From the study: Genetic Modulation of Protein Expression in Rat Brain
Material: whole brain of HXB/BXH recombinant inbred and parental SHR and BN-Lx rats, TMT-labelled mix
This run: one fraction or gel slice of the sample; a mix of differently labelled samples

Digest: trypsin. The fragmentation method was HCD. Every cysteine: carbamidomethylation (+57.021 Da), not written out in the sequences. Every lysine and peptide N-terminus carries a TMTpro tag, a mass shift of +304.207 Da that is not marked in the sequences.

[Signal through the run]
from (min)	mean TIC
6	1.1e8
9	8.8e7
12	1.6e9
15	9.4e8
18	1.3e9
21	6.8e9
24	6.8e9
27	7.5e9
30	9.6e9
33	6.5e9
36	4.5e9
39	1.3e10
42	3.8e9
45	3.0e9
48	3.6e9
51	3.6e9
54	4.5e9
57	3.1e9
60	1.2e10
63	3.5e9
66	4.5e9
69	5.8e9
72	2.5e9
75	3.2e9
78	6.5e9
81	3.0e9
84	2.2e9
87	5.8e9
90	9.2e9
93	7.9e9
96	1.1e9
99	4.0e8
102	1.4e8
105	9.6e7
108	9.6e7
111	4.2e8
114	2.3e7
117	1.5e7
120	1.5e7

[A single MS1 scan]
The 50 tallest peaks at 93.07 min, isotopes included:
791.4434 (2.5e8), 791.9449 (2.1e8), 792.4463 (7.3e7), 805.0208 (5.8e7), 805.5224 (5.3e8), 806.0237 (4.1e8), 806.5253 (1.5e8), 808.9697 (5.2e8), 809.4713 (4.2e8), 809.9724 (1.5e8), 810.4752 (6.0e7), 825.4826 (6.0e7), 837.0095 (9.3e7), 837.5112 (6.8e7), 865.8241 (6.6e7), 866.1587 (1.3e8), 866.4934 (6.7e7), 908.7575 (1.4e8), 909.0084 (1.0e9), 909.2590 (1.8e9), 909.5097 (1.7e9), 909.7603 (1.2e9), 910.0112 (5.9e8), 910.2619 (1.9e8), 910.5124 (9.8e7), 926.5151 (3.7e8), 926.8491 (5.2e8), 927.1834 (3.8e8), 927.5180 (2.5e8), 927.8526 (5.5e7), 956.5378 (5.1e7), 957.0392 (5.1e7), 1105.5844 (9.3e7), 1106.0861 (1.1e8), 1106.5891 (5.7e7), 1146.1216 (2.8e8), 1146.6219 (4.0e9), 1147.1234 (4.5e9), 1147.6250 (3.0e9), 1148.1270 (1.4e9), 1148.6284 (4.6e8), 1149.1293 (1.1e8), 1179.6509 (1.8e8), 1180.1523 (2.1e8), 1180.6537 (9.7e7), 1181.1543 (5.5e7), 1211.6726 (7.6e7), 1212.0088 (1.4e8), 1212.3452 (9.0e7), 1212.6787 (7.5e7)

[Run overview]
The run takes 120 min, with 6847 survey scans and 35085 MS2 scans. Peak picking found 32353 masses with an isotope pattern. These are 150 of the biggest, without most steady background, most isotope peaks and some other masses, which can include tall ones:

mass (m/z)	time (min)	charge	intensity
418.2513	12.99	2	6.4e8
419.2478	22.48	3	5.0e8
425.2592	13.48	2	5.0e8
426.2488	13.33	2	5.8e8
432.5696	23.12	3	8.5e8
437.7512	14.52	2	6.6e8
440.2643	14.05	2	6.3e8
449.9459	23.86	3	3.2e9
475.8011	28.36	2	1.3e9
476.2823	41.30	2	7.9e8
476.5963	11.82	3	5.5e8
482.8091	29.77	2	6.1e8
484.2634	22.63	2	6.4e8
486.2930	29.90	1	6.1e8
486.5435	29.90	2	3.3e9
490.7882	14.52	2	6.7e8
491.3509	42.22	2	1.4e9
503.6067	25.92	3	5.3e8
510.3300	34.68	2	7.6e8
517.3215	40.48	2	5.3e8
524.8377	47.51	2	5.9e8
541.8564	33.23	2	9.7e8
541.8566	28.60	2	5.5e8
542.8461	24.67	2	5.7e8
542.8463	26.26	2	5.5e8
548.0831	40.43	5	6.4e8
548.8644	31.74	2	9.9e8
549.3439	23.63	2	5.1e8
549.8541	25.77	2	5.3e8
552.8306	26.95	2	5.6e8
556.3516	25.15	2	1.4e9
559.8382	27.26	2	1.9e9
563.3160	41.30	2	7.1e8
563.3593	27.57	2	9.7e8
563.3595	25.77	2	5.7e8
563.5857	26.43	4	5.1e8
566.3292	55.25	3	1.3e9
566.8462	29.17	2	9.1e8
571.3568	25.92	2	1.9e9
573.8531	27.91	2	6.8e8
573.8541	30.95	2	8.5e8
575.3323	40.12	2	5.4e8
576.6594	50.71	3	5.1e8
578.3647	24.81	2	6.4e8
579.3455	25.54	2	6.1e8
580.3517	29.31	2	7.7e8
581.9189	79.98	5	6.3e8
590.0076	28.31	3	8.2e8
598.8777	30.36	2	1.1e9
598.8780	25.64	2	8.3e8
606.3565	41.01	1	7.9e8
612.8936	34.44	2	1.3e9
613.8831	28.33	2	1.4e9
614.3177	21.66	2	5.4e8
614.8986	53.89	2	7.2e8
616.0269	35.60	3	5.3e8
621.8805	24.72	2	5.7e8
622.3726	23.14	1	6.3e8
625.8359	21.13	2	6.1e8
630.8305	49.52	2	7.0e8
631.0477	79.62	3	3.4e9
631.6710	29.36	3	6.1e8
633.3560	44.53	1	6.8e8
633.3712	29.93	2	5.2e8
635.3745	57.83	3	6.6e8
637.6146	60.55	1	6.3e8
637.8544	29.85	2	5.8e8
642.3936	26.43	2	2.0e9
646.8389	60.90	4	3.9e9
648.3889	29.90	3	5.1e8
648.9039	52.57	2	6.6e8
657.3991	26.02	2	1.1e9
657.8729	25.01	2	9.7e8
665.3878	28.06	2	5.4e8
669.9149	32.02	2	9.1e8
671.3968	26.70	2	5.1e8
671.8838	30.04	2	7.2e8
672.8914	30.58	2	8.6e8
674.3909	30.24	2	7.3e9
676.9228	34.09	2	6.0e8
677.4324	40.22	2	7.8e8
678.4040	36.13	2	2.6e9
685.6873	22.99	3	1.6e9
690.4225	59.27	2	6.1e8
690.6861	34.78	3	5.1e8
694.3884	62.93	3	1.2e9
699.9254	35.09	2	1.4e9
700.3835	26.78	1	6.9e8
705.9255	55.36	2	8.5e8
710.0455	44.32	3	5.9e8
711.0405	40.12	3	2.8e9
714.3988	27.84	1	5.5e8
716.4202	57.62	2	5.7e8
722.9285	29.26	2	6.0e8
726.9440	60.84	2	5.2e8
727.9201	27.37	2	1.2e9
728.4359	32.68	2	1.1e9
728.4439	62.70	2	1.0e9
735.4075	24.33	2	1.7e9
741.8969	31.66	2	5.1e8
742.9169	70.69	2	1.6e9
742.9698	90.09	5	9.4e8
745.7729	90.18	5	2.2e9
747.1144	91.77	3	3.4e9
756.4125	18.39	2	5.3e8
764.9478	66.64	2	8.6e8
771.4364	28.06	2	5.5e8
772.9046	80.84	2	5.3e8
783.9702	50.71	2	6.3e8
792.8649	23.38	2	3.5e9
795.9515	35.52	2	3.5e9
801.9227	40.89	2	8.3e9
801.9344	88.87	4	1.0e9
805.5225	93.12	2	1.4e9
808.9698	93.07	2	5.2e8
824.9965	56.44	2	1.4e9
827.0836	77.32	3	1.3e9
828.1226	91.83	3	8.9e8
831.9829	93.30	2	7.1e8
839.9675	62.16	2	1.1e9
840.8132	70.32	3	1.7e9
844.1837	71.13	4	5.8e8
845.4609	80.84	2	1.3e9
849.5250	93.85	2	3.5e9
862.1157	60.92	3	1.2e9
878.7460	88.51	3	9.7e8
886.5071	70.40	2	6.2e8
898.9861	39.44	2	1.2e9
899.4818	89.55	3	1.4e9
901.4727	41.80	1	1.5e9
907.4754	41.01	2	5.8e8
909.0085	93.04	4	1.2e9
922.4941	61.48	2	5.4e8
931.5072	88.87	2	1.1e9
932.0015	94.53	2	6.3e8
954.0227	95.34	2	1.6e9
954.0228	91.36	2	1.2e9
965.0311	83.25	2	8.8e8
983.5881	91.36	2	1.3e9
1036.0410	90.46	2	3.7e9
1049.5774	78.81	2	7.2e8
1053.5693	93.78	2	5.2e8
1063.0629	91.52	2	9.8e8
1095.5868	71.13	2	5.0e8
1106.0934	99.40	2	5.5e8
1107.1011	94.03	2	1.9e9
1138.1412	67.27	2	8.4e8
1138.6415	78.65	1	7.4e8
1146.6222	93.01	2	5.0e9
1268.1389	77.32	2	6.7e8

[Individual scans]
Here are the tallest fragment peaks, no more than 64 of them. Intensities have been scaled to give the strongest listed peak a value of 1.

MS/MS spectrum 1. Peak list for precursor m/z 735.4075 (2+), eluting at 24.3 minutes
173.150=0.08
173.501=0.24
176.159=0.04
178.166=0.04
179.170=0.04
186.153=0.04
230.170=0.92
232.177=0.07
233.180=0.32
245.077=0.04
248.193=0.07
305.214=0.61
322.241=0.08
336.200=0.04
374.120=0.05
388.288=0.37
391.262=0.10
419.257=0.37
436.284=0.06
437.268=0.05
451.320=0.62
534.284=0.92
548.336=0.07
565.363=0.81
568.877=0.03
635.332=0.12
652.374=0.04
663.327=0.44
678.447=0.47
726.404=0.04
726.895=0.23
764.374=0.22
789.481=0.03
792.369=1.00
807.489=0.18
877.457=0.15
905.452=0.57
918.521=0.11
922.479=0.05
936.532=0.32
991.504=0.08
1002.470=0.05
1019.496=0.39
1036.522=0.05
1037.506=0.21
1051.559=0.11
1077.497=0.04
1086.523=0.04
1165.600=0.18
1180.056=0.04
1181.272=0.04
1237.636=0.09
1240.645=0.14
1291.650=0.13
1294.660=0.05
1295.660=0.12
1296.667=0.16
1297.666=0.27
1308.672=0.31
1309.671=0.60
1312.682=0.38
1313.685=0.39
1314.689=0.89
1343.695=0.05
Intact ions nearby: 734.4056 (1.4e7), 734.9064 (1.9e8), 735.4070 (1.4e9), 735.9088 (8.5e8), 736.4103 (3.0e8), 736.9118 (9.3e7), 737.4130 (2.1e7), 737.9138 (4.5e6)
Labelled peaks: 245.077 DE internal | 305.214 whole tag | 374.120 DEE internal | 391.262 a1 | 419.257 b1 | 451.320 y1 | 534.284 b2 | 548.336 y2-NH3 | 565.363 y2 | 635.332 a3 | 663.327 b3 | 678.447 y3 | 726.404 precursor-H2O^2 | 726.895 precursor-NH3^2 | 764.374 a4 | 789.481 y4-H2O | 792.369 b4 | 807.489 y4 | 877.457 a5 | 905.452 b5 | 918.521 y5-H2O | 936.532 y5 | 991.504 a6 | 1002.470 b6-NH3 | 1019.496 b6 | 1051.559 y6
Proposed peptide: NDEELNK (99%)
Source protein: Histone H2A type 1-C (P0C169) (or a close relative)

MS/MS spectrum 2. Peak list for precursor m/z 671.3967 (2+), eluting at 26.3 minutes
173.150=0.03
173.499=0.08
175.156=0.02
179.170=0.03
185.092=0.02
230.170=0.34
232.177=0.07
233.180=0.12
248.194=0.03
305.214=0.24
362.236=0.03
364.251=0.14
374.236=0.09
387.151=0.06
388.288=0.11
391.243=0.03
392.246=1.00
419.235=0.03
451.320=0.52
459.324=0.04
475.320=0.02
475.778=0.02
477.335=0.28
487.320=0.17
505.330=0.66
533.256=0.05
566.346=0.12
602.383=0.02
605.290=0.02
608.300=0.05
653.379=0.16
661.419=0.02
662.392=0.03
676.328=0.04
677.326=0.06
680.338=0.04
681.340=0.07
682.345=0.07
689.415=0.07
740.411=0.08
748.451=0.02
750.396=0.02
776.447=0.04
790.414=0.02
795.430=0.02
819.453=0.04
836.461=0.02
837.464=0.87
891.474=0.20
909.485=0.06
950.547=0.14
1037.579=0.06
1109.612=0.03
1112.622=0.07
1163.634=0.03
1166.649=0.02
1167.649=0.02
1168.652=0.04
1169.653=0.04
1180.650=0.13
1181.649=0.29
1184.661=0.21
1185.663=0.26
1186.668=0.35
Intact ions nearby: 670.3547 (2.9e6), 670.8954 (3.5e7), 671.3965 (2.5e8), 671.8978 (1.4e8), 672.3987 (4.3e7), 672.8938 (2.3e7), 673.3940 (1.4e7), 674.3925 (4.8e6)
Labelled peaks: 185.092 PS internal | 305.214 whole tag | 364.251 a1 | 387.151 PSSD internal | 392.246 b1 | 419.235 y5^2 | 451.320 y1 | 475.778 y6^2 | 477.335 a2 | 487.320 b2-H2O | 505.330 b2 | 566.346 y2 | 602.383 b3 | 653.379 y3 | 661.419 a4 | 662.392 precursor-H2O^2 | 689.415 b4 | 740.411 y4 | 748.451 a5 | 776.447 b5 | 819.453 y5-H2O | 837.464 y5 | 891.474 b6 | 950.547 y6
Proposed peptide: SLPSSDK (99%)
Source protein: Electrogenic sodium bicarbonate cotransporter 1 (Slc4a4, Q9JI66)

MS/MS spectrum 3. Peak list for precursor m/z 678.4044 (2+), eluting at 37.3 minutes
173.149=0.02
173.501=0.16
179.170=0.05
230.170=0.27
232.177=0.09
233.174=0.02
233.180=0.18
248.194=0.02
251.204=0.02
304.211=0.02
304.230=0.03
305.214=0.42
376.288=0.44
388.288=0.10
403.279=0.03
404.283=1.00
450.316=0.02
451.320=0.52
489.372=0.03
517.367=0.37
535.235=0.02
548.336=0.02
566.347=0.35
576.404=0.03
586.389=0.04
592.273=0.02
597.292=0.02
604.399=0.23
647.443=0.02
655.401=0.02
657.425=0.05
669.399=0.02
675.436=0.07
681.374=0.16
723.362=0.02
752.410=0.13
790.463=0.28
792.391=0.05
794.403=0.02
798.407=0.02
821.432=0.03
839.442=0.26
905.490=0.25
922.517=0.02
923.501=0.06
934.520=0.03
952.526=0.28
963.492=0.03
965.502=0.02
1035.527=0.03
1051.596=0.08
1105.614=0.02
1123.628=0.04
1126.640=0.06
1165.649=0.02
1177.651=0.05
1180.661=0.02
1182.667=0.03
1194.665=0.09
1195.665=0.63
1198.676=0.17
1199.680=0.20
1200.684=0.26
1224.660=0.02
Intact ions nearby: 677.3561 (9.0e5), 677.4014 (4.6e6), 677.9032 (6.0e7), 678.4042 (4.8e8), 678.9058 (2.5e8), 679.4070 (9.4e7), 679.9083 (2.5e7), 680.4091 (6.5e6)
Labelled peaks: 305.214 whole tag | 376.288 a1 | 404.283 b1 | 451.320 y1 | 489.372 a2 | 517.367 b2 | 548.336 y2-H2O | 566.347 y2 | 576.404 a3 | 586.389 b3-H2O | 604.399 b3 | 647.443 a4 | 657.425 b4-H2O | 669.399 precursor-H2O^2 | 675.436 b4 | 681.374 y3 | 752.410 y4 | 790.463 b5 | 821.432 y5-H2O | 839.442 y5 | 905.490 b6 | 934.520 y6-H2O | 952.526 y6
Proposed peptide: VLSADDK (99%)
Source protein: Hemoglobin subunit alpha-1/2 (Hba1, P01946) (or a close relative)

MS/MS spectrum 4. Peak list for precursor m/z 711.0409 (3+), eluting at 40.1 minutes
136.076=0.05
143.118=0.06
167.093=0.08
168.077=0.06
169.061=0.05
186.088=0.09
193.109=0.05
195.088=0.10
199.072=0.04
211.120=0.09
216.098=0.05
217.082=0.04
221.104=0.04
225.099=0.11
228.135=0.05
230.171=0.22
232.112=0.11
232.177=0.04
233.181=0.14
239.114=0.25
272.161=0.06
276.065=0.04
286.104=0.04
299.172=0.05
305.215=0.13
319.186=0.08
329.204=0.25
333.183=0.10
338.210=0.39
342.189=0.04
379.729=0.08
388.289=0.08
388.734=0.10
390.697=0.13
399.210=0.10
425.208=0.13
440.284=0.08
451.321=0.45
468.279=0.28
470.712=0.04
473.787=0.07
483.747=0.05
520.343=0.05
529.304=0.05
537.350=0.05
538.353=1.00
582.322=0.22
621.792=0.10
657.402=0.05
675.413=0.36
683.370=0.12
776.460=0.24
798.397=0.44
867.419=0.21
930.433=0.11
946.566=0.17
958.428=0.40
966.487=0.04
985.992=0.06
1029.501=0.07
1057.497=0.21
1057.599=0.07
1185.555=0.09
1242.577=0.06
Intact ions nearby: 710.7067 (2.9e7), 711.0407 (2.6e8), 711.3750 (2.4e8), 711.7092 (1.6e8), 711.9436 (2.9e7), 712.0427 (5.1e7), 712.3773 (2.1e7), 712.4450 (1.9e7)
Labelled peaks: 136.076 imm(Y) | 186.088 QG internal | 199.072 TD-H2O internal | 211.120 TH-CO internal | 216.098 NT internal | 217.082 TD internal | 221.104 TH-H2O internal | 225.099 HS internal | 228.135 VQ internal | 239.114 TH internal | 272.161 GLT internal | 276.065 DC internal | 299.172 QGL internal | 305.215 whole tag | 329.204 y3-H2O^2 | 338.210 y3^2 | 379.729 y4-H2O^2 | 388.734 y4^2 | 440.284 a1 | 451.321 y1 | 468.279 b1 | 473.787 y6^2 | 520.343 y2-H2O | 529.304 y7-NH3^2 | 538.353 y2 | 582.322 b2 | 657.402 y3-H2O | 675.413 y3 | 683.370 b3 | 776.460 y4 | 798.397 b4 | 930.433 a5 | 946.566 y6 | 958.428 b5 | 1029.501 a6 | 1057.497 b6 | 1057.599 y7-NH3 | 1185.555 b7 | 1242.577 b8
Proposed peptide: YNTDCVQGLTHSK (99%)
Source protein: Sodium/potassium-transporting ATPase subunit alpha-3 (Atp1a3, P06687)

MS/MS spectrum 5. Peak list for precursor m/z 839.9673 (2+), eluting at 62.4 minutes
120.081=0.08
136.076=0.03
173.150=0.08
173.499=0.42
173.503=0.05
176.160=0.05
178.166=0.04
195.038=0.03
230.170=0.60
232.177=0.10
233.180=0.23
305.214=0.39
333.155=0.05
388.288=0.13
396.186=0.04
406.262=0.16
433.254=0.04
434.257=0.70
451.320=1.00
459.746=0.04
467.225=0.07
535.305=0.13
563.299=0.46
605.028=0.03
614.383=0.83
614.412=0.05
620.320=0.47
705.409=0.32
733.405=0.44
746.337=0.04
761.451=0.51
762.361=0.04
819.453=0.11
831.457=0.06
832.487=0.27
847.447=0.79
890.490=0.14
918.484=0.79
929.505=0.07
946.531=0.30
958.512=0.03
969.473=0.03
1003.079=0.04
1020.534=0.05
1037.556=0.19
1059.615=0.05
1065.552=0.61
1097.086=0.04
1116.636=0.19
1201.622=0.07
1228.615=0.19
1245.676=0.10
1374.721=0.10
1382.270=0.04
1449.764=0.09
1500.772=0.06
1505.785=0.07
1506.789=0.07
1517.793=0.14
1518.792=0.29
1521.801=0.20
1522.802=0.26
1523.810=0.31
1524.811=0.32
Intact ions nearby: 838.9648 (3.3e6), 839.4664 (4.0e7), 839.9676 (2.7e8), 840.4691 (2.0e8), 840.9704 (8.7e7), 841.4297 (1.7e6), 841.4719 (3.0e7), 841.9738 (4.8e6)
Labelled peaks: 120.081 imm(F) | 136.076 imm(Y) | 305.214 whole tag | 333.155 NAF internal | 406.262 a1 | 434.257 b1 | 451.320 y1 | 535.305 a2 | 563.299 b2 | 614.383 y2 | 620.320 b3 | 705.409 a4 | 733.405 b4 | 761.451 y3 | 819.453 a5 | 831.457 precursor-NH3^2 | 832.487 y4 | 847.447 b5 | 890.490 a6 | 918.484 b6 | 929.505 y5-NH3 | 946.531 y5 | 1037.556 a7 | 1059.615 y6 | 1065.552 b7 | 1116.636 y7 | 1228.615 b8 | 1245.676 y8
Proposed peptide: EEGLNAFYK (99%)
Source protein: Solute carrier family 25 member 3 (Slc25a3, P16036)

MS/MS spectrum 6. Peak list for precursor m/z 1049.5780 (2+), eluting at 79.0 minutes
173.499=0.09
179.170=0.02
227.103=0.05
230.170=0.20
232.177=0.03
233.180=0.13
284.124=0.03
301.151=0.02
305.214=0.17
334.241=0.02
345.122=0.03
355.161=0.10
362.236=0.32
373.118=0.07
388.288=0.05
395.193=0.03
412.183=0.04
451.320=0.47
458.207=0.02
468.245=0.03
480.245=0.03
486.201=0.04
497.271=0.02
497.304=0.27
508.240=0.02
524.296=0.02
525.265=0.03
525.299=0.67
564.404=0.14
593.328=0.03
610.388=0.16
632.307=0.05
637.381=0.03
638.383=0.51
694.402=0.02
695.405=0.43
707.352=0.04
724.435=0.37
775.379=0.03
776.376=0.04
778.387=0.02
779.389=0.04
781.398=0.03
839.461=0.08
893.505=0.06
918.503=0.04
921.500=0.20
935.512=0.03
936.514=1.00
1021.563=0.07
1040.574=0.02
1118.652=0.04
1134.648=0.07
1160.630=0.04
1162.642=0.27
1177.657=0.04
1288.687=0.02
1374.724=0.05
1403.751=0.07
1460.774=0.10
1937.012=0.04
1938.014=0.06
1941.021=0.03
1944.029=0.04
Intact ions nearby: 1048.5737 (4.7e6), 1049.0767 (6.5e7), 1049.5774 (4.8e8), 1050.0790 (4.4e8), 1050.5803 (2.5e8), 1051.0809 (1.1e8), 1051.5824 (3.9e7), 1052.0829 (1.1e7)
Labelled peaks: 227.103 PE internal | 284.124 GPE internal | 305.214 whole tag | 334.241 a1 | 355.161 PEQ internal | 362.236 b1 | 373.118 PDC internal | 412.183 GPEQ internal | 451.320 y1 | 468.245 PEQL internal | 486.201 LPDC internal | 497.304 a2 | 525.299 b2 | 564.404 y2 | 610.388 a3 | 638.383 b3 | 695.405 b4 | 724.435 y3 | 839.461 y4 | 893.505 a6 | 918.503 y5-H2O | 921.500 b6 | 936.514 y5 | 1040.574 precursor-H2O^2 | 1134.648 a8 | 1160.630 y7-NH3 | 1162.642 b8 | 1177.657 y7 | 1288.687 y8-H2O | 1374.724 b10 | 1403.751 y9 | 1460.774 y10
Proposed peptide: GYLGPEQLPDCLK (99%)
Source protein: Malate dehydrogenase, mitochondrial (Mdh2, P04636)

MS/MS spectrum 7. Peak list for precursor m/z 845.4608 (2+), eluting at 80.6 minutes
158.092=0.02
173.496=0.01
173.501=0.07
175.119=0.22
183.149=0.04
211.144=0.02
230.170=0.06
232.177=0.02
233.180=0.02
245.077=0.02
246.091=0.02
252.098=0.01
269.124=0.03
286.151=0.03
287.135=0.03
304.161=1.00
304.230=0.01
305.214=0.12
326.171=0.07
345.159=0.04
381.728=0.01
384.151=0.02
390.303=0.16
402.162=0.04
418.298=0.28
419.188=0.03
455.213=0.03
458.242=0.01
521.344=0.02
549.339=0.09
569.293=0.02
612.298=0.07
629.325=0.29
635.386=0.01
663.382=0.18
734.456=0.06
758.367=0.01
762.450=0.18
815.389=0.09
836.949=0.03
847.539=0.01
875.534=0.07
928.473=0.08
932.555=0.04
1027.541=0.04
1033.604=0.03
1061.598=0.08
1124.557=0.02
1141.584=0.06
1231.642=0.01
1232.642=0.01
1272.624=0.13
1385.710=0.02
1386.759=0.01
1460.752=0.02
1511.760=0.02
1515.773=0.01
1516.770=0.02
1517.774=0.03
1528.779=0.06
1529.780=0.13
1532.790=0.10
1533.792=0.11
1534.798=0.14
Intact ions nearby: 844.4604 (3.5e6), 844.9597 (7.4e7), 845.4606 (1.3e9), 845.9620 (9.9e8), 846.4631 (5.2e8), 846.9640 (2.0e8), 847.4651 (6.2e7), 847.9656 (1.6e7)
Labelled peaks: 158.092 y1-NH3 | 175.119 y1 | 183.149 PI-CO internal | 211.144 PI internal | 245.077 DE internal | 246.091 MN internal | 286.151 y2-H2O | 287.135 y2-NH3 | 304.161 y2 | 305.214 whole tag | 326.171 PID internal | 345.159 MNV internal | 390.303 a1 | 402.162 y3-NH3 | 418.298 b1 | 419.188 y3 | 455.213 EPID internal | 458.242 MNVI internal | 521.344 a2 | 549.339 b2 | 612.298 y5-NH3 | 629.325 y5 | 635.386 a3 | 663.382 b3 | 734.456 a4 | 758.367 y6 | 762.450 b4 | 815.389 y7 | 836.949 precursor-NH3^2 | 847.539 a5 | 875.534 b5 | 928.473 y8 | 932.555 b6 | 1027.541 y9 | 1033.604 a7 | 1061.598 b7 | 1124.557 y10-NH3 | 1141.584 y10 | 1272.624 y11 | 1386.759 b10
Proposed peptide: IMNVIGEPIDER (99%)
Source protein: ATP synthase F(1) complex catalytic subunit beta, mitochondrial (Atp5f1b, P10719)

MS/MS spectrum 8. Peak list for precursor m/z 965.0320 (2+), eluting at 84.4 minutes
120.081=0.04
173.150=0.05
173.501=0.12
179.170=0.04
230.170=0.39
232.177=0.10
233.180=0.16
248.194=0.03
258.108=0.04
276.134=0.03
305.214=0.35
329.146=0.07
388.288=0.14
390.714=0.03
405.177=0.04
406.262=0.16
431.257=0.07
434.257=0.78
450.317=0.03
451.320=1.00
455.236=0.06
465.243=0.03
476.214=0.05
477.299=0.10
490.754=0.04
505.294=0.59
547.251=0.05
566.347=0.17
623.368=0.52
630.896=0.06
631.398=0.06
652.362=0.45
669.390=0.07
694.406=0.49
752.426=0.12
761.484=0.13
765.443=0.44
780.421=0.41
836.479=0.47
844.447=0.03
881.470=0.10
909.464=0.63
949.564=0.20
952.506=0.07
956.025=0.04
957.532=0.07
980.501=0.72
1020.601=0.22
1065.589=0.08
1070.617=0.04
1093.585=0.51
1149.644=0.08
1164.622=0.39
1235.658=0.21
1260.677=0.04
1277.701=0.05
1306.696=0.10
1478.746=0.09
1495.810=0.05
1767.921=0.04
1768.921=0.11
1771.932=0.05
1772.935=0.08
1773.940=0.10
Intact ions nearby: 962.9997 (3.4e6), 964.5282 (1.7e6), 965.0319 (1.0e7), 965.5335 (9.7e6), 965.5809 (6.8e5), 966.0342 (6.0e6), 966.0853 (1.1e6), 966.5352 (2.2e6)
Labelled peaks: 120.081 imm(F) | 258.108 QE internal | 276.134 FQ internal | 305.214 whole tag | 329.146 QEA internal | 405.177 FQE internal | 406.262 a1 | 434.257 b1 | 451.320 y1 | 476.214 AFQE internal | 477.299 a2 | 505.294 b2 | 566.347 y2 | 623.368 y3 | 652.362 b3 | 694.406 y4 | 752.426 a4 | 765.443 y5 | 780.421 b4 | 836.479 y6 | 881.470 a5 | 909.464 b5 | 949.564 y7 | 952.506 a6 | 956.025 precursor-H2O^2 | 980.501 b6 | 1020.601 y8 | 1065.589 a7 | 1093.585 b7 | 1149.644 y9 | 1164.622 b8 | 1235.658 b9 | 1260.677 y10-NH3 | 1277.701 y10 | 1306.696 b10 | 1478.746 b12 | 1495.810 y12
Proposed peptide: EAFQEALAAAGDK (99%)
Source protein: Thioredoxin (Txn, P11232)

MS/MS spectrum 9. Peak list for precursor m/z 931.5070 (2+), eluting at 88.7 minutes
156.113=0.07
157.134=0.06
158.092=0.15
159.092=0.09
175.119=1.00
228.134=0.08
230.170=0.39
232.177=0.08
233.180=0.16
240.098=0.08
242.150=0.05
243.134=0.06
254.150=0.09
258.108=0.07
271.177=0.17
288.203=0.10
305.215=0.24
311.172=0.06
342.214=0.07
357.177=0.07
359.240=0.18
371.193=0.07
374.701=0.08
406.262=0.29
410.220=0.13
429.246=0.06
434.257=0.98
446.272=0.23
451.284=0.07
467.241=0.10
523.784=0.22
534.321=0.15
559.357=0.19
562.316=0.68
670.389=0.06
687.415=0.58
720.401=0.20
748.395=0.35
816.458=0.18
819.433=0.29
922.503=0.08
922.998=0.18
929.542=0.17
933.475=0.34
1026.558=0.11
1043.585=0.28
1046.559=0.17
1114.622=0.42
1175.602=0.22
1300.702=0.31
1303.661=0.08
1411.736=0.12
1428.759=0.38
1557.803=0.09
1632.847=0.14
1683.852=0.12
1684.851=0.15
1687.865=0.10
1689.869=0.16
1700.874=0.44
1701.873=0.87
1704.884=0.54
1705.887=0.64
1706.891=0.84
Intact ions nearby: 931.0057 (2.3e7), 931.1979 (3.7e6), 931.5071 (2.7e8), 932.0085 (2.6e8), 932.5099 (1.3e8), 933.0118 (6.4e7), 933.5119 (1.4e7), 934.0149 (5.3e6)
Labelled peaks: 158.092 y1-NH3 | 159.092 imm(W) | 175.119 y1 | 228.134 NL internal | 240.098 EQ-H2O internal | 242.150 QL internal | 243.134 LE internal | 258.108 EQ internal | 271.177 y2-NH3 | 288.203 y2 | 305.215 whole tag | 342.214 y3-NH3 | 357.177 NLE internal | 359.240 y3 | 371.193 LEQ internal | 406.262 a1 | 429.246 y4-NH3 | 434.257 b1 | 446.272 y4 | 534.321 a2 | 559.357 y5 | 562.316 b2 | 670.389 y6-NH3 | 687.415 y6 | 720.401 a3 | 748.395 b3 | 816.458 y7 | 819.433 b4 | 922.503 precursor-H2O^2 | 922.998 precursor-NH3^2 | 929.542 y8 | 933.475 b5 | 1026.558 y9-NH3 | 1043.585 y9 | 1046.559 b6 | 1114.622 y10 | 1175.602 b7 | 1300.702 y11 | 1303.661 b8 | 1411.736 y12-NH3 | 1428.759 y12
Proposed peptide: EQWANLEQLSAIR (99%)
Source protein: Spectrin beta chain (Sptbn1, A6JQC5)

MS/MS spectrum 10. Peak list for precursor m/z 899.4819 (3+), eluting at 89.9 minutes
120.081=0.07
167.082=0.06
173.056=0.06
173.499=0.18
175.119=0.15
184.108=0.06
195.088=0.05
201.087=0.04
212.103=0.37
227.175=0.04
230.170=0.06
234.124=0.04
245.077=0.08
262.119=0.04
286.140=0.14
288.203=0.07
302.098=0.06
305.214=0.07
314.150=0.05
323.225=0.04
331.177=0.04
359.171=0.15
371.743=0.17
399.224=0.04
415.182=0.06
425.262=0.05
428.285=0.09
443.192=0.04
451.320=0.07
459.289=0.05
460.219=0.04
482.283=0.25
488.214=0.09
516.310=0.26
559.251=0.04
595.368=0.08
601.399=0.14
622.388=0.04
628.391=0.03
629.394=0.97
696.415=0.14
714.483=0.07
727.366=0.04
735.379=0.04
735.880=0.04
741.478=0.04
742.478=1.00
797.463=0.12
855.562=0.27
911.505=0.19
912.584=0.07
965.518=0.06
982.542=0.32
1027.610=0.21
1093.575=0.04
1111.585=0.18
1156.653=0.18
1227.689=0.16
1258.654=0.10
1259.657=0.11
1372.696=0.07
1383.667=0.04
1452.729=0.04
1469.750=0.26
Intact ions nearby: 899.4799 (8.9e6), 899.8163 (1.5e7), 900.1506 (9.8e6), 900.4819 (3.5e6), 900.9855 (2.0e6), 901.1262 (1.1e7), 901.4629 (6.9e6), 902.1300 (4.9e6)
Labelled peaks: 120.081 imm(F) | 173.056 GD internal | 175.119 y1 | 184.108 PN-CO internal | 195.088 GH internal | 201.087 EA internal | 212.103 PN internal | 227.175 LL internal | 234.124 NF-CO internal | 245.077 DE internal | 262.119 NF internal | 286.140 LGD internal | 288.203 y2 | 302.098 GDE internal | 305.214 whole tag | 359.171 PNF internal | 399.224 LLGD internal | 415.182 LGDE internal | 425.262 y3 | 459.289 b2 | 482.283 y4 | 488.214 PNFE internal | 516.310 b3 | 559.251 PNFEA internal | 595.368 y5 | 601.399 a4 | 629.394 b4 | 696.415 y6 | 714.483 a5 | 735.379 y13^2 | 735.880 y13^2 iso1 | 742.478 b5 | 797.463 y7 | 855.562 b6 | 911.505 y8 | 912.584 b7 | 965.518 y9-NH3 | 982.542 y9 | 1027.610 b8 | 1093.575 y10-H2O | 1111.585 y10 | 1156.653 b9 | 1227.689 b10 | 1258.654 y11 | 1259.657 y11 iso1 | 1372.696 y12 | 1452.729 y13-NH3 | 1469.750 y13
Proposed peptide: PGGLLLGDEAPNFEANTTIGHIR (99%)
Source protein: Peroxiredoxin-6 (Prdx6, O35244)

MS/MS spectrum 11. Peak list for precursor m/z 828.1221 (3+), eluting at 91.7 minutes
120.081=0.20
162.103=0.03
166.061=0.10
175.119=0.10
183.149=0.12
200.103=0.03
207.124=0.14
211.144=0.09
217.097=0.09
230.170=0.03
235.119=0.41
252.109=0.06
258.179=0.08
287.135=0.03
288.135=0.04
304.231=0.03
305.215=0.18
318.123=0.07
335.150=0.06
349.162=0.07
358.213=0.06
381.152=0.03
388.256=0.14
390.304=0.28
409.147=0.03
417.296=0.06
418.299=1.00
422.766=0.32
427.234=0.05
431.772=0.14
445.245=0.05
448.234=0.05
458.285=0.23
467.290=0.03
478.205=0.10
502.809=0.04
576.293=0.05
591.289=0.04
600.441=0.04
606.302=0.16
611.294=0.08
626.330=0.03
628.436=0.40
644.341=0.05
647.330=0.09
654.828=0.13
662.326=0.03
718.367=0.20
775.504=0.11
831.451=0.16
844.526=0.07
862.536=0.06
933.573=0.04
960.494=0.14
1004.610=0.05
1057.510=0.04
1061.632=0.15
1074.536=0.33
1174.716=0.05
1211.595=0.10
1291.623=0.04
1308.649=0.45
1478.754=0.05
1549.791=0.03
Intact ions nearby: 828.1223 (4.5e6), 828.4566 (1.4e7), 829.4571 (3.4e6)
Labelled peaks: 120.081 imm(F) | 175.119 y1 | 183.149 PI-CO internal | 200.103 AQ internal | 207.124 PH-CO internal | 211.144 PI internal | 235.119 PH internal | 252.109 HN internal | 287.135 SAAG internal | 305.215 whole tag | 318.123 y2-NH3 | 335.150 y2 | 349.162 PHN internal | 358.213 PIF internal | 381.152 HNE internal | 390.304 a1 | 418.299 b1 | 445.245 PIFS internal | 448.234 y3 | 478.205 PHNE internal | 576.293 y4 | 591.289 PHNEI internal | 600.441 a3 | 606.302 y10^2 | 628.436 b3 | 647.330 y5 | 654.828 y11^2 | 662.326 PHNEIA internal | 718.367 y6 | 775.504 b4 | 831.451 y7 | 844.526 b5-H2O | 862.536 b5 | 933.573 b6 | 960.494 y8 | 1004.610 b7 | 1057.510 y9-NH3 | 1061.632 b8 | 1074.536 y9 | 1174.716 b9 | 1211.595 y10 | 1291.623 y11-NH3 | 1308.649 y11 | 1478.754 y13 | 1549.791 y14
Proposed peptide: IPIFSAAGLPHNEIAAQICR (99%)
Source protein: V-type proton ATPase subunit B, brain isoform (Atp6v1b2, P62815)

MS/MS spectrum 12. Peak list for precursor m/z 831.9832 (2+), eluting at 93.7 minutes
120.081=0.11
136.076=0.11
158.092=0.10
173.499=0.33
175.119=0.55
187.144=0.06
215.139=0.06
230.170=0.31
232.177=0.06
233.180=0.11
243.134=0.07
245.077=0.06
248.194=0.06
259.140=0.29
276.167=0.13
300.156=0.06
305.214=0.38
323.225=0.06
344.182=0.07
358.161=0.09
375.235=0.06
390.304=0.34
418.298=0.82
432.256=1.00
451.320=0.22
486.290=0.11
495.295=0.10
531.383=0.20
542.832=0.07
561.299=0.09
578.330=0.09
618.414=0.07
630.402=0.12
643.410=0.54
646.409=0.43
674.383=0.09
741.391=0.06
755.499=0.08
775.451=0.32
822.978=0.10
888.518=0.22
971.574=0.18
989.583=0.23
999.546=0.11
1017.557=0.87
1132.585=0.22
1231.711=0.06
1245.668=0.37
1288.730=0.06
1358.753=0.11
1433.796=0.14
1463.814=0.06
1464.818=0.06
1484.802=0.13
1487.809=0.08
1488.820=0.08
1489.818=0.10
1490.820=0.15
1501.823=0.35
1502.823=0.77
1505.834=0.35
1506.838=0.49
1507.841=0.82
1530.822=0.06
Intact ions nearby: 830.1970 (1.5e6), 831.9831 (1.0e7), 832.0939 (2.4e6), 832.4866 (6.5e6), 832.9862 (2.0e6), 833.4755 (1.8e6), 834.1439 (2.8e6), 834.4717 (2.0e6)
Labelled peaks: 158.092 y1-NH3 | 175.119 y1 | 187.144 LT-CO internal | 215.139 LT internal | 243.134 EL internal | 245.077 DE internal | 259.140 y2-NH3 | 276.167 y2 | 300.156 LEG internal | 305.214 whole tag | 344.182 ELT internal | 358.161 LDE internal | 375.235 y3 | 390.304 a1 | 418.298 b1 | 432.256 y4 | 531.383 b2 | 561.299 y5 | 618.414 a3 | 646.409 b3 | 674.383 y6 | 775.451 b4 | 822.978 precursor-H2O^2 | 888.518 y8 | 971.574 b6-H2O | 989.583 b6 | 999.546 y9-H2O | 1017.557 y9 | 1132.585 y10 | 1231.711 b8 | 1245.668 y11 | 1288.730 b9
Proposed peptide: LLDELTLEGVTR (99%)
Source protein: NAD-dependent protein deacetylase sirtuin-2 (Sirt2, Q5RJQ4)

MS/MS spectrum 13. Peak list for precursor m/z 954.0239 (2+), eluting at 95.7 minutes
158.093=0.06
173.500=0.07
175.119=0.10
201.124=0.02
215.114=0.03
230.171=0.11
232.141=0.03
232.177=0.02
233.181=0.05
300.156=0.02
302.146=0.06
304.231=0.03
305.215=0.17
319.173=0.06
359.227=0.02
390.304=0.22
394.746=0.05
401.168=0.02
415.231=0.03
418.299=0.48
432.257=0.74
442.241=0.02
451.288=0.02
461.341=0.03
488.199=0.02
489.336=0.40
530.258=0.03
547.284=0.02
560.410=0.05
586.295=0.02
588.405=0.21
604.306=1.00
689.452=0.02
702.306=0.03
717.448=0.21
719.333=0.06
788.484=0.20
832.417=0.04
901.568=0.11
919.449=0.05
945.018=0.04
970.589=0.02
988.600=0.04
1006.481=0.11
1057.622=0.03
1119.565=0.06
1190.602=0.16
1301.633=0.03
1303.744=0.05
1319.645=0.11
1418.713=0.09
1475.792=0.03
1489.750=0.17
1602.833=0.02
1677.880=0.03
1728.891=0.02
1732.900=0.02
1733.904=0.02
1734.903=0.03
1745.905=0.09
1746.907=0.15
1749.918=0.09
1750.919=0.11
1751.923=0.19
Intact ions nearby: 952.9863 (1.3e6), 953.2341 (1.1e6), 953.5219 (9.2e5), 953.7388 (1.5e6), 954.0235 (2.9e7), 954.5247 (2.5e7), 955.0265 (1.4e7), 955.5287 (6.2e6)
Labelled peaks: 158.093 y1-NH3 | 175.119 y1 | 201.124 LS internal | 215.114 y2-NH3 | 232.141 y2 | 300.156 AVE internal | 302.146 y3-NH3 | 305.215 whole tag | 319.173 y3 | 390.304 a1 | 401.168 LDGD internal | 415.231 y4-NH3 | 418.299 b1 | 432.257 y4 | 461.341 a2 | 489.336 b2 | 530.258 y5-NH3 | 547.284 y5 | 560.410 a3 | 586.295 y6-H2O | 588.405 b3 | 604.306 y6 | 689.452 a4 | 702.306 y7-NH3 | 717.448 b4 | 719.333 y7 | 788.484 b5 | 832.417 y8 | 901.568 b6 | 919.449 y9 | 945.018 precursor-H2O^2 | 970.589 b7-H2O | 988.600 b7 | 1006.481 y10 | 1057.622 b8-H2O | 1119.565 y11 | 1190.602 y12 | 1301.633 y13-H2O | 1303.744 b10 | 1319.645 y13 | 1418.713 y14 | 1475.792 b12 | 1489.750 y15
Proposed peptide: LAVEALSSLDGDLSGR (99%)
Source protein: Creatine kinase B-type (Ckb, P07335)

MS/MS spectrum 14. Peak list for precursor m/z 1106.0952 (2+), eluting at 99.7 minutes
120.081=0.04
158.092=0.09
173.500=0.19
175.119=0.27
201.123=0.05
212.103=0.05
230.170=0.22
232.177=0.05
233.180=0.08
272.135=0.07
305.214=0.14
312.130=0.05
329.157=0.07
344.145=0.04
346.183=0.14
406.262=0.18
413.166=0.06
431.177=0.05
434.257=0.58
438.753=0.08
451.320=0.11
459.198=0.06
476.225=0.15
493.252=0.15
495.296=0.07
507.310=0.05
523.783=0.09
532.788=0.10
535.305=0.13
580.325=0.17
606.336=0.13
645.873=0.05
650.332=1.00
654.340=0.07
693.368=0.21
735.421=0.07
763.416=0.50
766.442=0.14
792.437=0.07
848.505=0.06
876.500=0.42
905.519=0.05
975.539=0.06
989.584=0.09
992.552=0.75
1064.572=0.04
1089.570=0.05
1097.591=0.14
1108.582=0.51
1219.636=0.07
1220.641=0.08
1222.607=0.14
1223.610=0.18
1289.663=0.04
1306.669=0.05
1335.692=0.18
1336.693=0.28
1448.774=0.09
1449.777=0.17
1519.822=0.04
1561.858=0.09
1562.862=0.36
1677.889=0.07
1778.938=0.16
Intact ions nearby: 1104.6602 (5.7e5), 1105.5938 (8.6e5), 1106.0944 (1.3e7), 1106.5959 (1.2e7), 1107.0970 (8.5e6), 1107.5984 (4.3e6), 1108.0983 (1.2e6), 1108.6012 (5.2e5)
Labelled peaks: 120.081 imm(F) | 158.092 y1-NH3 | 175.119 y1 | 201.123 SL internal | 272.135 y2-NH3 | 305.214 whole tag | 329.157 y3-NH3 | 344.145 LDD internal | 346.183 y3 | 406.262 a1 | 431.177 LDDS internal | 434.257 b1 | 476.225 y4-NH3 | 493.252 y4 | 507.310 a2 | 535.305 b2 | 606.336 y5 | 650.332 b3 | 693.368 y6 | 735.421 a4 | 763.416 b4 | 792.437 y7 | 848.505 a5 | 876.500 b5 | 905.519 y8 | 989.584 b6 | 992.552 y9 | 1089.570 y10-H2O | 1097.591 precursor-NH3^2 | 1219.636 b8 | 1220.641 b8 iso1 | 1222.607 y11 | 1223.610 y11 iso1 | 1306.669 b9 | 1335.692 y12 | 1336.693 y12 iso1 | 1448.774 y13 | 1561.858 y14
Proposed peptide: ETDLLLDDSLVSLFGNR (99%)
Source protein: Peroxiredoxin-5, mitochondrial (Prdx5, Q9R063)

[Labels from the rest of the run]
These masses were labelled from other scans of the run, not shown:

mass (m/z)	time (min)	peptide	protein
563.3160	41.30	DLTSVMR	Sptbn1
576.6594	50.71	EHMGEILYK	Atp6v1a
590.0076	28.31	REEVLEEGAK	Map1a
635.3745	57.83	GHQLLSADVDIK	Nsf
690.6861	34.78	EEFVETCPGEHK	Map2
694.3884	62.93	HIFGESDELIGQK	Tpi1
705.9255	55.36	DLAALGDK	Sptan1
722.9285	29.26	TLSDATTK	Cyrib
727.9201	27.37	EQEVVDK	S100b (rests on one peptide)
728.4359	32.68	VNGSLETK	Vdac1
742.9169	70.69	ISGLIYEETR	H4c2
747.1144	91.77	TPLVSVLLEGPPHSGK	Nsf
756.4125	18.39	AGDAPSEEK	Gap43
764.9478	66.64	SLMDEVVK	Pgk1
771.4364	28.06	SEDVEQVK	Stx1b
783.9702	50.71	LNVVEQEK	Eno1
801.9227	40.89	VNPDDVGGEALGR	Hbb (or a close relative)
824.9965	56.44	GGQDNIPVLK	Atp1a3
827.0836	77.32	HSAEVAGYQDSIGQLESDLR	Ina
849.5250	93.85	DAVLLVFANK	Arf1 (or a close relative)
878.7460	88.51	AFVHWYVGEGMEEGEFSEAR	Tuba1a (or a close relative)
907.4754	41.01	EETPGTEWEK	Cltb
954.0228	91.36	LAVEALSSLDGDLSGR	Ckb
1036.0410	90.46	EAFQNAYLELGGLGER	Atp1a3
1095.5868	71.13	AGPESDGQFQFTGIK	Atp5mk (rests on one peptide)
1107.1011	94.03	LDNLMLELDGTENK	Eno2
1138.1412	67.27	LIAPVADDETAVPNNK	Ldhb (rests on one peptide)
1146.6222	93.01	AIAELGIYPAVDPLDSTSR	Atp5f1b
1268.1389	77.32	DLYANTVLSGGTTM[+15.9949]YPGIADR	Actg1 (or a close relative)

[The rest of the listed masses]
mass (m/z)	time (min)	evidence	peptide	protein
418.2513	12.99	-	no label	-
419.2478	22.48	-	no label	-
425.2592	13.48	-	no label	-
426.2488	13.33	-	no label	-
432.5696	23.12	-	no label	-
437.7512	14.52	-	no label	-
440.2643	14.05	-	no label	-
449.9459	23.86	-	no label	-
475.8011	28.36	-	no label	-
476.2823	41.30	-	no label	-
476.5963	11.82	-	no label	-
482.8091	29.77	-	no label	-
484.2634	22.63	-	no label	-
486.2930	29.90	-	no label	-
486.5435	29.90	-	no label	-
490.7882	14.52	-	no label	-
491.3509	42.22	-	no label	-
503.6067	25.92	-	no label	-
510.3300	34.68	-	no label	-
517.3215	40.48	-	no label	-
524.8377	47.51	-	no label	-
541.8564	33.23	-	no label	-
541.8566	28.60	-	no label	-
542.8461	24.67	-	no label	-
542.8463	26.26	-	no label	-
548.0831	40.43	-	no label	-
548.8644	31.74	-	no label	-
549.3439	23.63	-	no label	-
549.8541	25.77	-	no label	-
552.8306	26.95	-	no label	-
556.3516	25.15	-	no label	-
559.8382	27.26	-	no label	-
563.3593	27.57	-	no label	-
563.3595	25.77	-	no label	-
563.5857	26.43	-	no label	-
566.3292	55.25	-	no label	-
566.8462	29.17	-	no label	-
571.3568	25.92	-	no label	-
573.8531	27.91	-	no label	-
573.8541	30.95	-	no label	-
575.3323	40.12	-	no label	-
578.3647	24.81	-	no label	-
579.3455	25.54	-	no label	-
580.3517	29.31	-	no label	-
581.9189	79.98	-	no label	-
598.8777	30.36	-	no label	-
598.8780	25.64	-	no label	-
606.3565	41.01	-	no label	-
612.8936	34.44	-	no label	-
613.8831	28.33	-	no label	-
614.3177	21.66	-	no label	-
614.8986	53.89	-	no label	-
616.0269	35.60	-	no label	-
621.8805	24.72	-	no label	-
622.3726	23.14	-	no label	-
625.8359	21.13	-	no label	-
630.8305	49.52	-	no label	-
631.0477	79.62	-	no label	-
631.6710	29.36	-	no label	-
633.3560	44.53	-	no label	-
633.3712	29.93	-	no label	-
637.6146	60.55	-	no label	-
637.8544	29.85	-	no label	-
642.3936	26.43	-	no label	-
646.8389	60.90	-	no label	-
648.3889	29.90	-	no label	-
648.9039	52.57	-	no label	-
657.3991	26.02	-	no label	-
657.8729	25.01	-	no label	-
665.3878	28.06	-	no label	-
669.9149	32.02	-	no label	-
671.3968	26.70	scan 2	SLPSSDK	Slc4a4
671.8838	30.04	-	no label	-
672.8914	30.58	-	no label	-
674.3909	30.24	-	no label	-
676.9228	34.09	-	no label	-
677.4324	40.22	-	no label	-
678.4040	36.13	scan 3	VLSADDK	Hba1 (or a close relative)
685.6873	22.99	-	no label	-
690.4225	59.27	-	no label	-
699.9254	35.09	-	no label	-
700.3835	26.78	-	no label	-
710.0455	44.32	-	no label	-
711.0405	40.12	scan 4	YNTDCVQGLTHSK	Atp1a3
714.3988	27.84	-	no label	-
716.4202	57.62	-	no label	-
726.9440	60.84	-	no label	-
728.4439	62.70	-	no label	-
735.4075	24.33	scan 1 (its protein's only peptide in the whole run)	NDEELNK	Histone H2A type 1-C (P0C169) (or a close relative) (rests on one peptide)
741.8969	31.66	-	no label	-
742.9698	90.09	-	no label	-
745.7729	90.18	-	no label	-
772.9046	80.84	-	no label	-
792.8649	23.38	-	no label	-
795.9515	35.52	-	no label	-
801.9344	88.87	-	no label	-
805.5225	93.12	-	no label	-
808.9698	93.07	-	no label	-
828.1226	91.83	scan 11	IPIFSAAGLPHNEIAAQICR	Atp6v1b2
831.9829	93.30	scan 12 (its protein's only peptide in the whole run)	LLDELTLEGVTR	Sirt2 (rests on one peptide)
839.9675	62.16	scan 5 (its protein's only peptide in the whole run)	EEGLNAFYK	Slc25a3 (rests on one peptide)
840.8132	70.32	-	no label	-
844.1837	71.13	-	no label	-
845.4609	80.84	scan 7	IMNVIGEPIDER	Atp5f1b
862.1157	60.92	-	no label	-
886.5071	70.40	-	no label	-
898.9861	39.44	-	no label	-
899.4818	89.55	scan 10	PGGLLLGDEAPNFEANTTIGHIR	Prdx6
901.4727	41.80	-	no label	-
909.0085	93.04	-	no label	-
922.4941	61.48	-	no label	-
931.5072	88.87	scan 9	EQWANLEQLSAIR	Sptbn1
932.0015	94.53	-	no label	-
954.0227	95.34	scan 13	LAVEALSSLDGDLSGR	Ckb
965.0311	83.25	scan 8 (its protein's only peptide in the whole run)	EAFQEALAAAGDK	Txn (rests on one peptide)
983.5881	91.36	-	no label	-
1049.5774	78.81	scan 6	GYLGPEQLPDCLK	Mdh2
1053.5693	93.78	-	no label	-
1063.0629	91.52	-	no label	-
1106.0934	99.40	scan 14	ETDLLLDDSLVSLFGNR	Prdx5
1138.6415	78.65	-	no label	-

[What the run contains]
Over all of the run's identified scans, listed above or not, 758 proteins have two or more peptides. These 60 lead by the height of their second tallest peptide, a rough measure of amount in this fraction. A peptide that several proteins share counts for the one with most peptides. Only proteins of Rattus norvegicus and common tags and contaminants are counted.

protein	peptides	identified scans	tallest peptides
Sodium/potassium-transporting ATPase subunit alpha-3 (Atp1a3, P06687)	10	34	3.7e9 2.8e9 1.4e9
ATP synthase F(1) complex catalytic subunit beta, mitochondrial (Atp5f1b, P10719)	7	81	5.0e9 1.3e9 1.1e8
Spectrin beta chain (Sptbn1, A6JQC5)	17	57	1.1e9 7.1e8 6.6e8
Vesicle-fusing ATPase (Nsf, Q9QUL6)	2	11	3.4e9 6.6e8
Triosephosphate isomerase (Tpi1, P48500)	3	25	1.2e9 5.4e8 2.1e8
Malate dehydrogenase, mitochondrial (Mdh2, P04636)	6	33	7.2e8 4.4e8 2.1e8
Phosphoglycerate kinase 1 (Pgk1, P16617)	4	33	8.6e8 4.0e8 6.9e7
Actin, cytoplasmic 2 (Actg1, P63259)	9	36	6.7e8 3.9e8 1.2e8
Hemoglobin subunit beta-1 (Hbb, P02091)	5	44	8.3e9 3.2e8 2.1e8
Microtubule-associated protein 6 (Map6, Q63560)	9	29	3.2e8 2.8e8 2.1e8
Microtubule-associated protein 1A (Map1a, P34926)	7	18	8.2e8 2.5e8 4.4e7
Spectrin alpha chain, non-erythrocytic 1 (Sptan1, P16086)	13	32	8.5e8 2.4e8 5.5e7
Parvalbumin alpha (Pvalb, P02625)	3	6	3.5e8 2.3e8 8.4e6
Microtubule-associated protein 2 (Map2, P15146)	14	34	5.1e8 2.2e8 1.4e8
1-phosphatidylinositol 4,5-bisphosphate phosphodiesterase beta-1 (Plcb1, P10687)	5	15	3.6e8 2.1e8 1.8e7
Cytoplasmic dynein 1 heavy chain 1 (Dync1h1, P38650)	14	27	3.6e8 2.0e8 1.3e8
V-type proton ATPase subunit B, brain isoform (Atp6v1b2, P62815)	5	28	8.9e8 1.9e8 8.8e7
Ubiquitin carboxyl-terminal hydrolase (Usp5, A6ILL7)	4	20	2.1e8 1.9e8 2.1e7
ATP synthase F(1) complex subunit alpha, mitochondrial (Atp5f1a, P15999)	5	14	3.5e8 1.7e8 1.0e8
Non-selective voltage-gated ion channel VDAC1 (Vdac1, Q9Z2L0)	4	12	1.1e9 1.7e8 3.2e7
Cofilin-1 (Cfl1, P45592)	4	8	2.8e8 1.7e8 5.1e6
Syntaxin-1B (Stx1b, P61265)	4	10	5.5e8 1.5e8 4.6e7
MICOS complex subunit Mic60 (Immt, Q3KR86)	6	13	4.1e8 1.4e8 2.1e7
Tenascin-R (Tnr, F1LQ63)	5	14	3.9e8 1.3e8 2.6e7
Endoplasmic reticulum chaperone BiP (Hspa5, P06761)	5	27	3.0e8 1.2e8 6.3e7
Heat shock 70 kDa protein 4 (Hspa4, O88600)	4	22	1.6e8 1.2e8 2.3e7
Sodium/potassium-transporting ATPase subunit alpha-2 (Atp1a2, P06686)	2	6	2.7e8 1.2e8
ADP/ATP translocase 2 (Slc25a5, Q09073)	4	18	3.7e8 1.1e8 2.8e7
Gamma-enolase (Eno2, P07323)	2	17	1.9e9 1.1e8
2-oxoglutarate dehydrogenase complex component E1 (Ogdh, Q5XI78)	6	9	1.5e8 1.1e8 1.5e7
Glial fibrillary acidic protein (Gfap, P47819)	7	12	1.5e8 1.0e8 9.0e7
Dipeptidyl peptidase 3 (Dpp3, O55096)	3	7	1.2e8 1.0e8 7.2e6
ATP synthase peripheral stalk subunit OSCP, mitochondrial (Atp5po, Q06647)	2	10	1.2e8 9.9e7
Alpha-internexin (Ina, P23565)	8	28	1.3e9 9.7e7 2.5e7
Microtubule-associated protein 1B (Map1b, P15205)	5	17	1.6e8 9.3e7 3.9e7
Dmx-like 2 (Dmxl2, F1M3W5)	10	15	1.5e8 9.1e7 8.9e7
Glycogen phosphorylase, brain form (Pygb, P53534)	4	13	1.4e8 9.1e7 1.2e7
Synapsin-1 (Syn1, P09951)	6	24	2.1e8 8.8e7 5.3e7
AP-1 complex subunit beta-1 (Ap1b1, P52303)	7	26	3.9e8 8.7e7 7.1e7
Aminopeptidase (Npepps, F1M9V7)	3	9	2.0e8 8.6e7 7.4e6
Aconitate hydratase, mitochondrial (Aco2, Q9ER34)	5	29	1.6e8 8.1e7 1.8e7
Protein disulfide-isomerase A3 (Pdia3, P11598)	2	10	2.9e8 7.8e7
Neurofilament heavy polypeptide (Nefh, P16884)	2	5	2.9e8 7.8e7
2',3'-cyclic-nucleotide 3'-phosphodiesterase (Cnp, P13233)	3	26	4.3e8 7.6e7 6.9e6
Glutamine synthetase (Glul, P09606)	3	6	8.8e7 7.6e7 0
Glucose-6-phosphate isomerase (Gpi, Q6P6V0)	5	21	5.0e8 7.3e7 5.3e7
Sodium/calcium exchanger 2 (Slc8a2, P48768)	6	14	1.0e8 7.2e7 4.8e7
Sodium channel protein type 2 subunit alpha (Scn2a, P04775)	5	18	1.7e8 7.0e7 5.9e7
Inositol 1,4,5-trisphosphate-gated calcium channel ITPR1 (Itpr1, P29994)	5	11	9.1e7 7.0e7 3.4e7
Tryptophan--tRNA ligase, cytoplasmic (Wars1, Q6P7B0)	3	7	3.2e8 6.6e7 3.3e7
T-complex protein 1 subunit beta (Cct2, Q5XIM9)	3	21	7.3e7 6.5e7 1.5e7
Splicing factor U2AF subunit (U2af2, F2Z3T9)	4	5	1.3e8 6.5e7 3.2e6
Sodium/potassium-transporting ATPase subunit beta-1 (Atp1b1, P07340)	2	25	3.2e8 6.4e7
Plasma membrane calcium-transporting ATPase 2 (Atp2b2, P11506)	4	10	7.5e7 6.4e7 7.3e6
Coiled-coil-helix-coiled-coil-helix domain containing 3 (Chchd3, A0A8I6AD55)	2	4	2.6e8 6.3e7
Heat shock cognate 71 kDa protein (Hspa8, P63018)	4	12	3.8e8 6.1e7 1.1e7
Peroxiredoxin-5, mitochondrial (Prdx5, Q9R063)	2	8	5.5e8 6.1e7
NEDD8-activating enzyme E1 regulatory subunit (Nae1, A1L122)	2	5	1.2e8 6.1e7
SRC kinase signaling inhibitor 1 (Srcin1, A0ABK0LBK2)	2	8	1.0e8 6.0e7
Non-selective voltage-gated ion channel VDAC2 (Vdac2, P81155)	3	5	4.8e8 5.9e7 5.1e6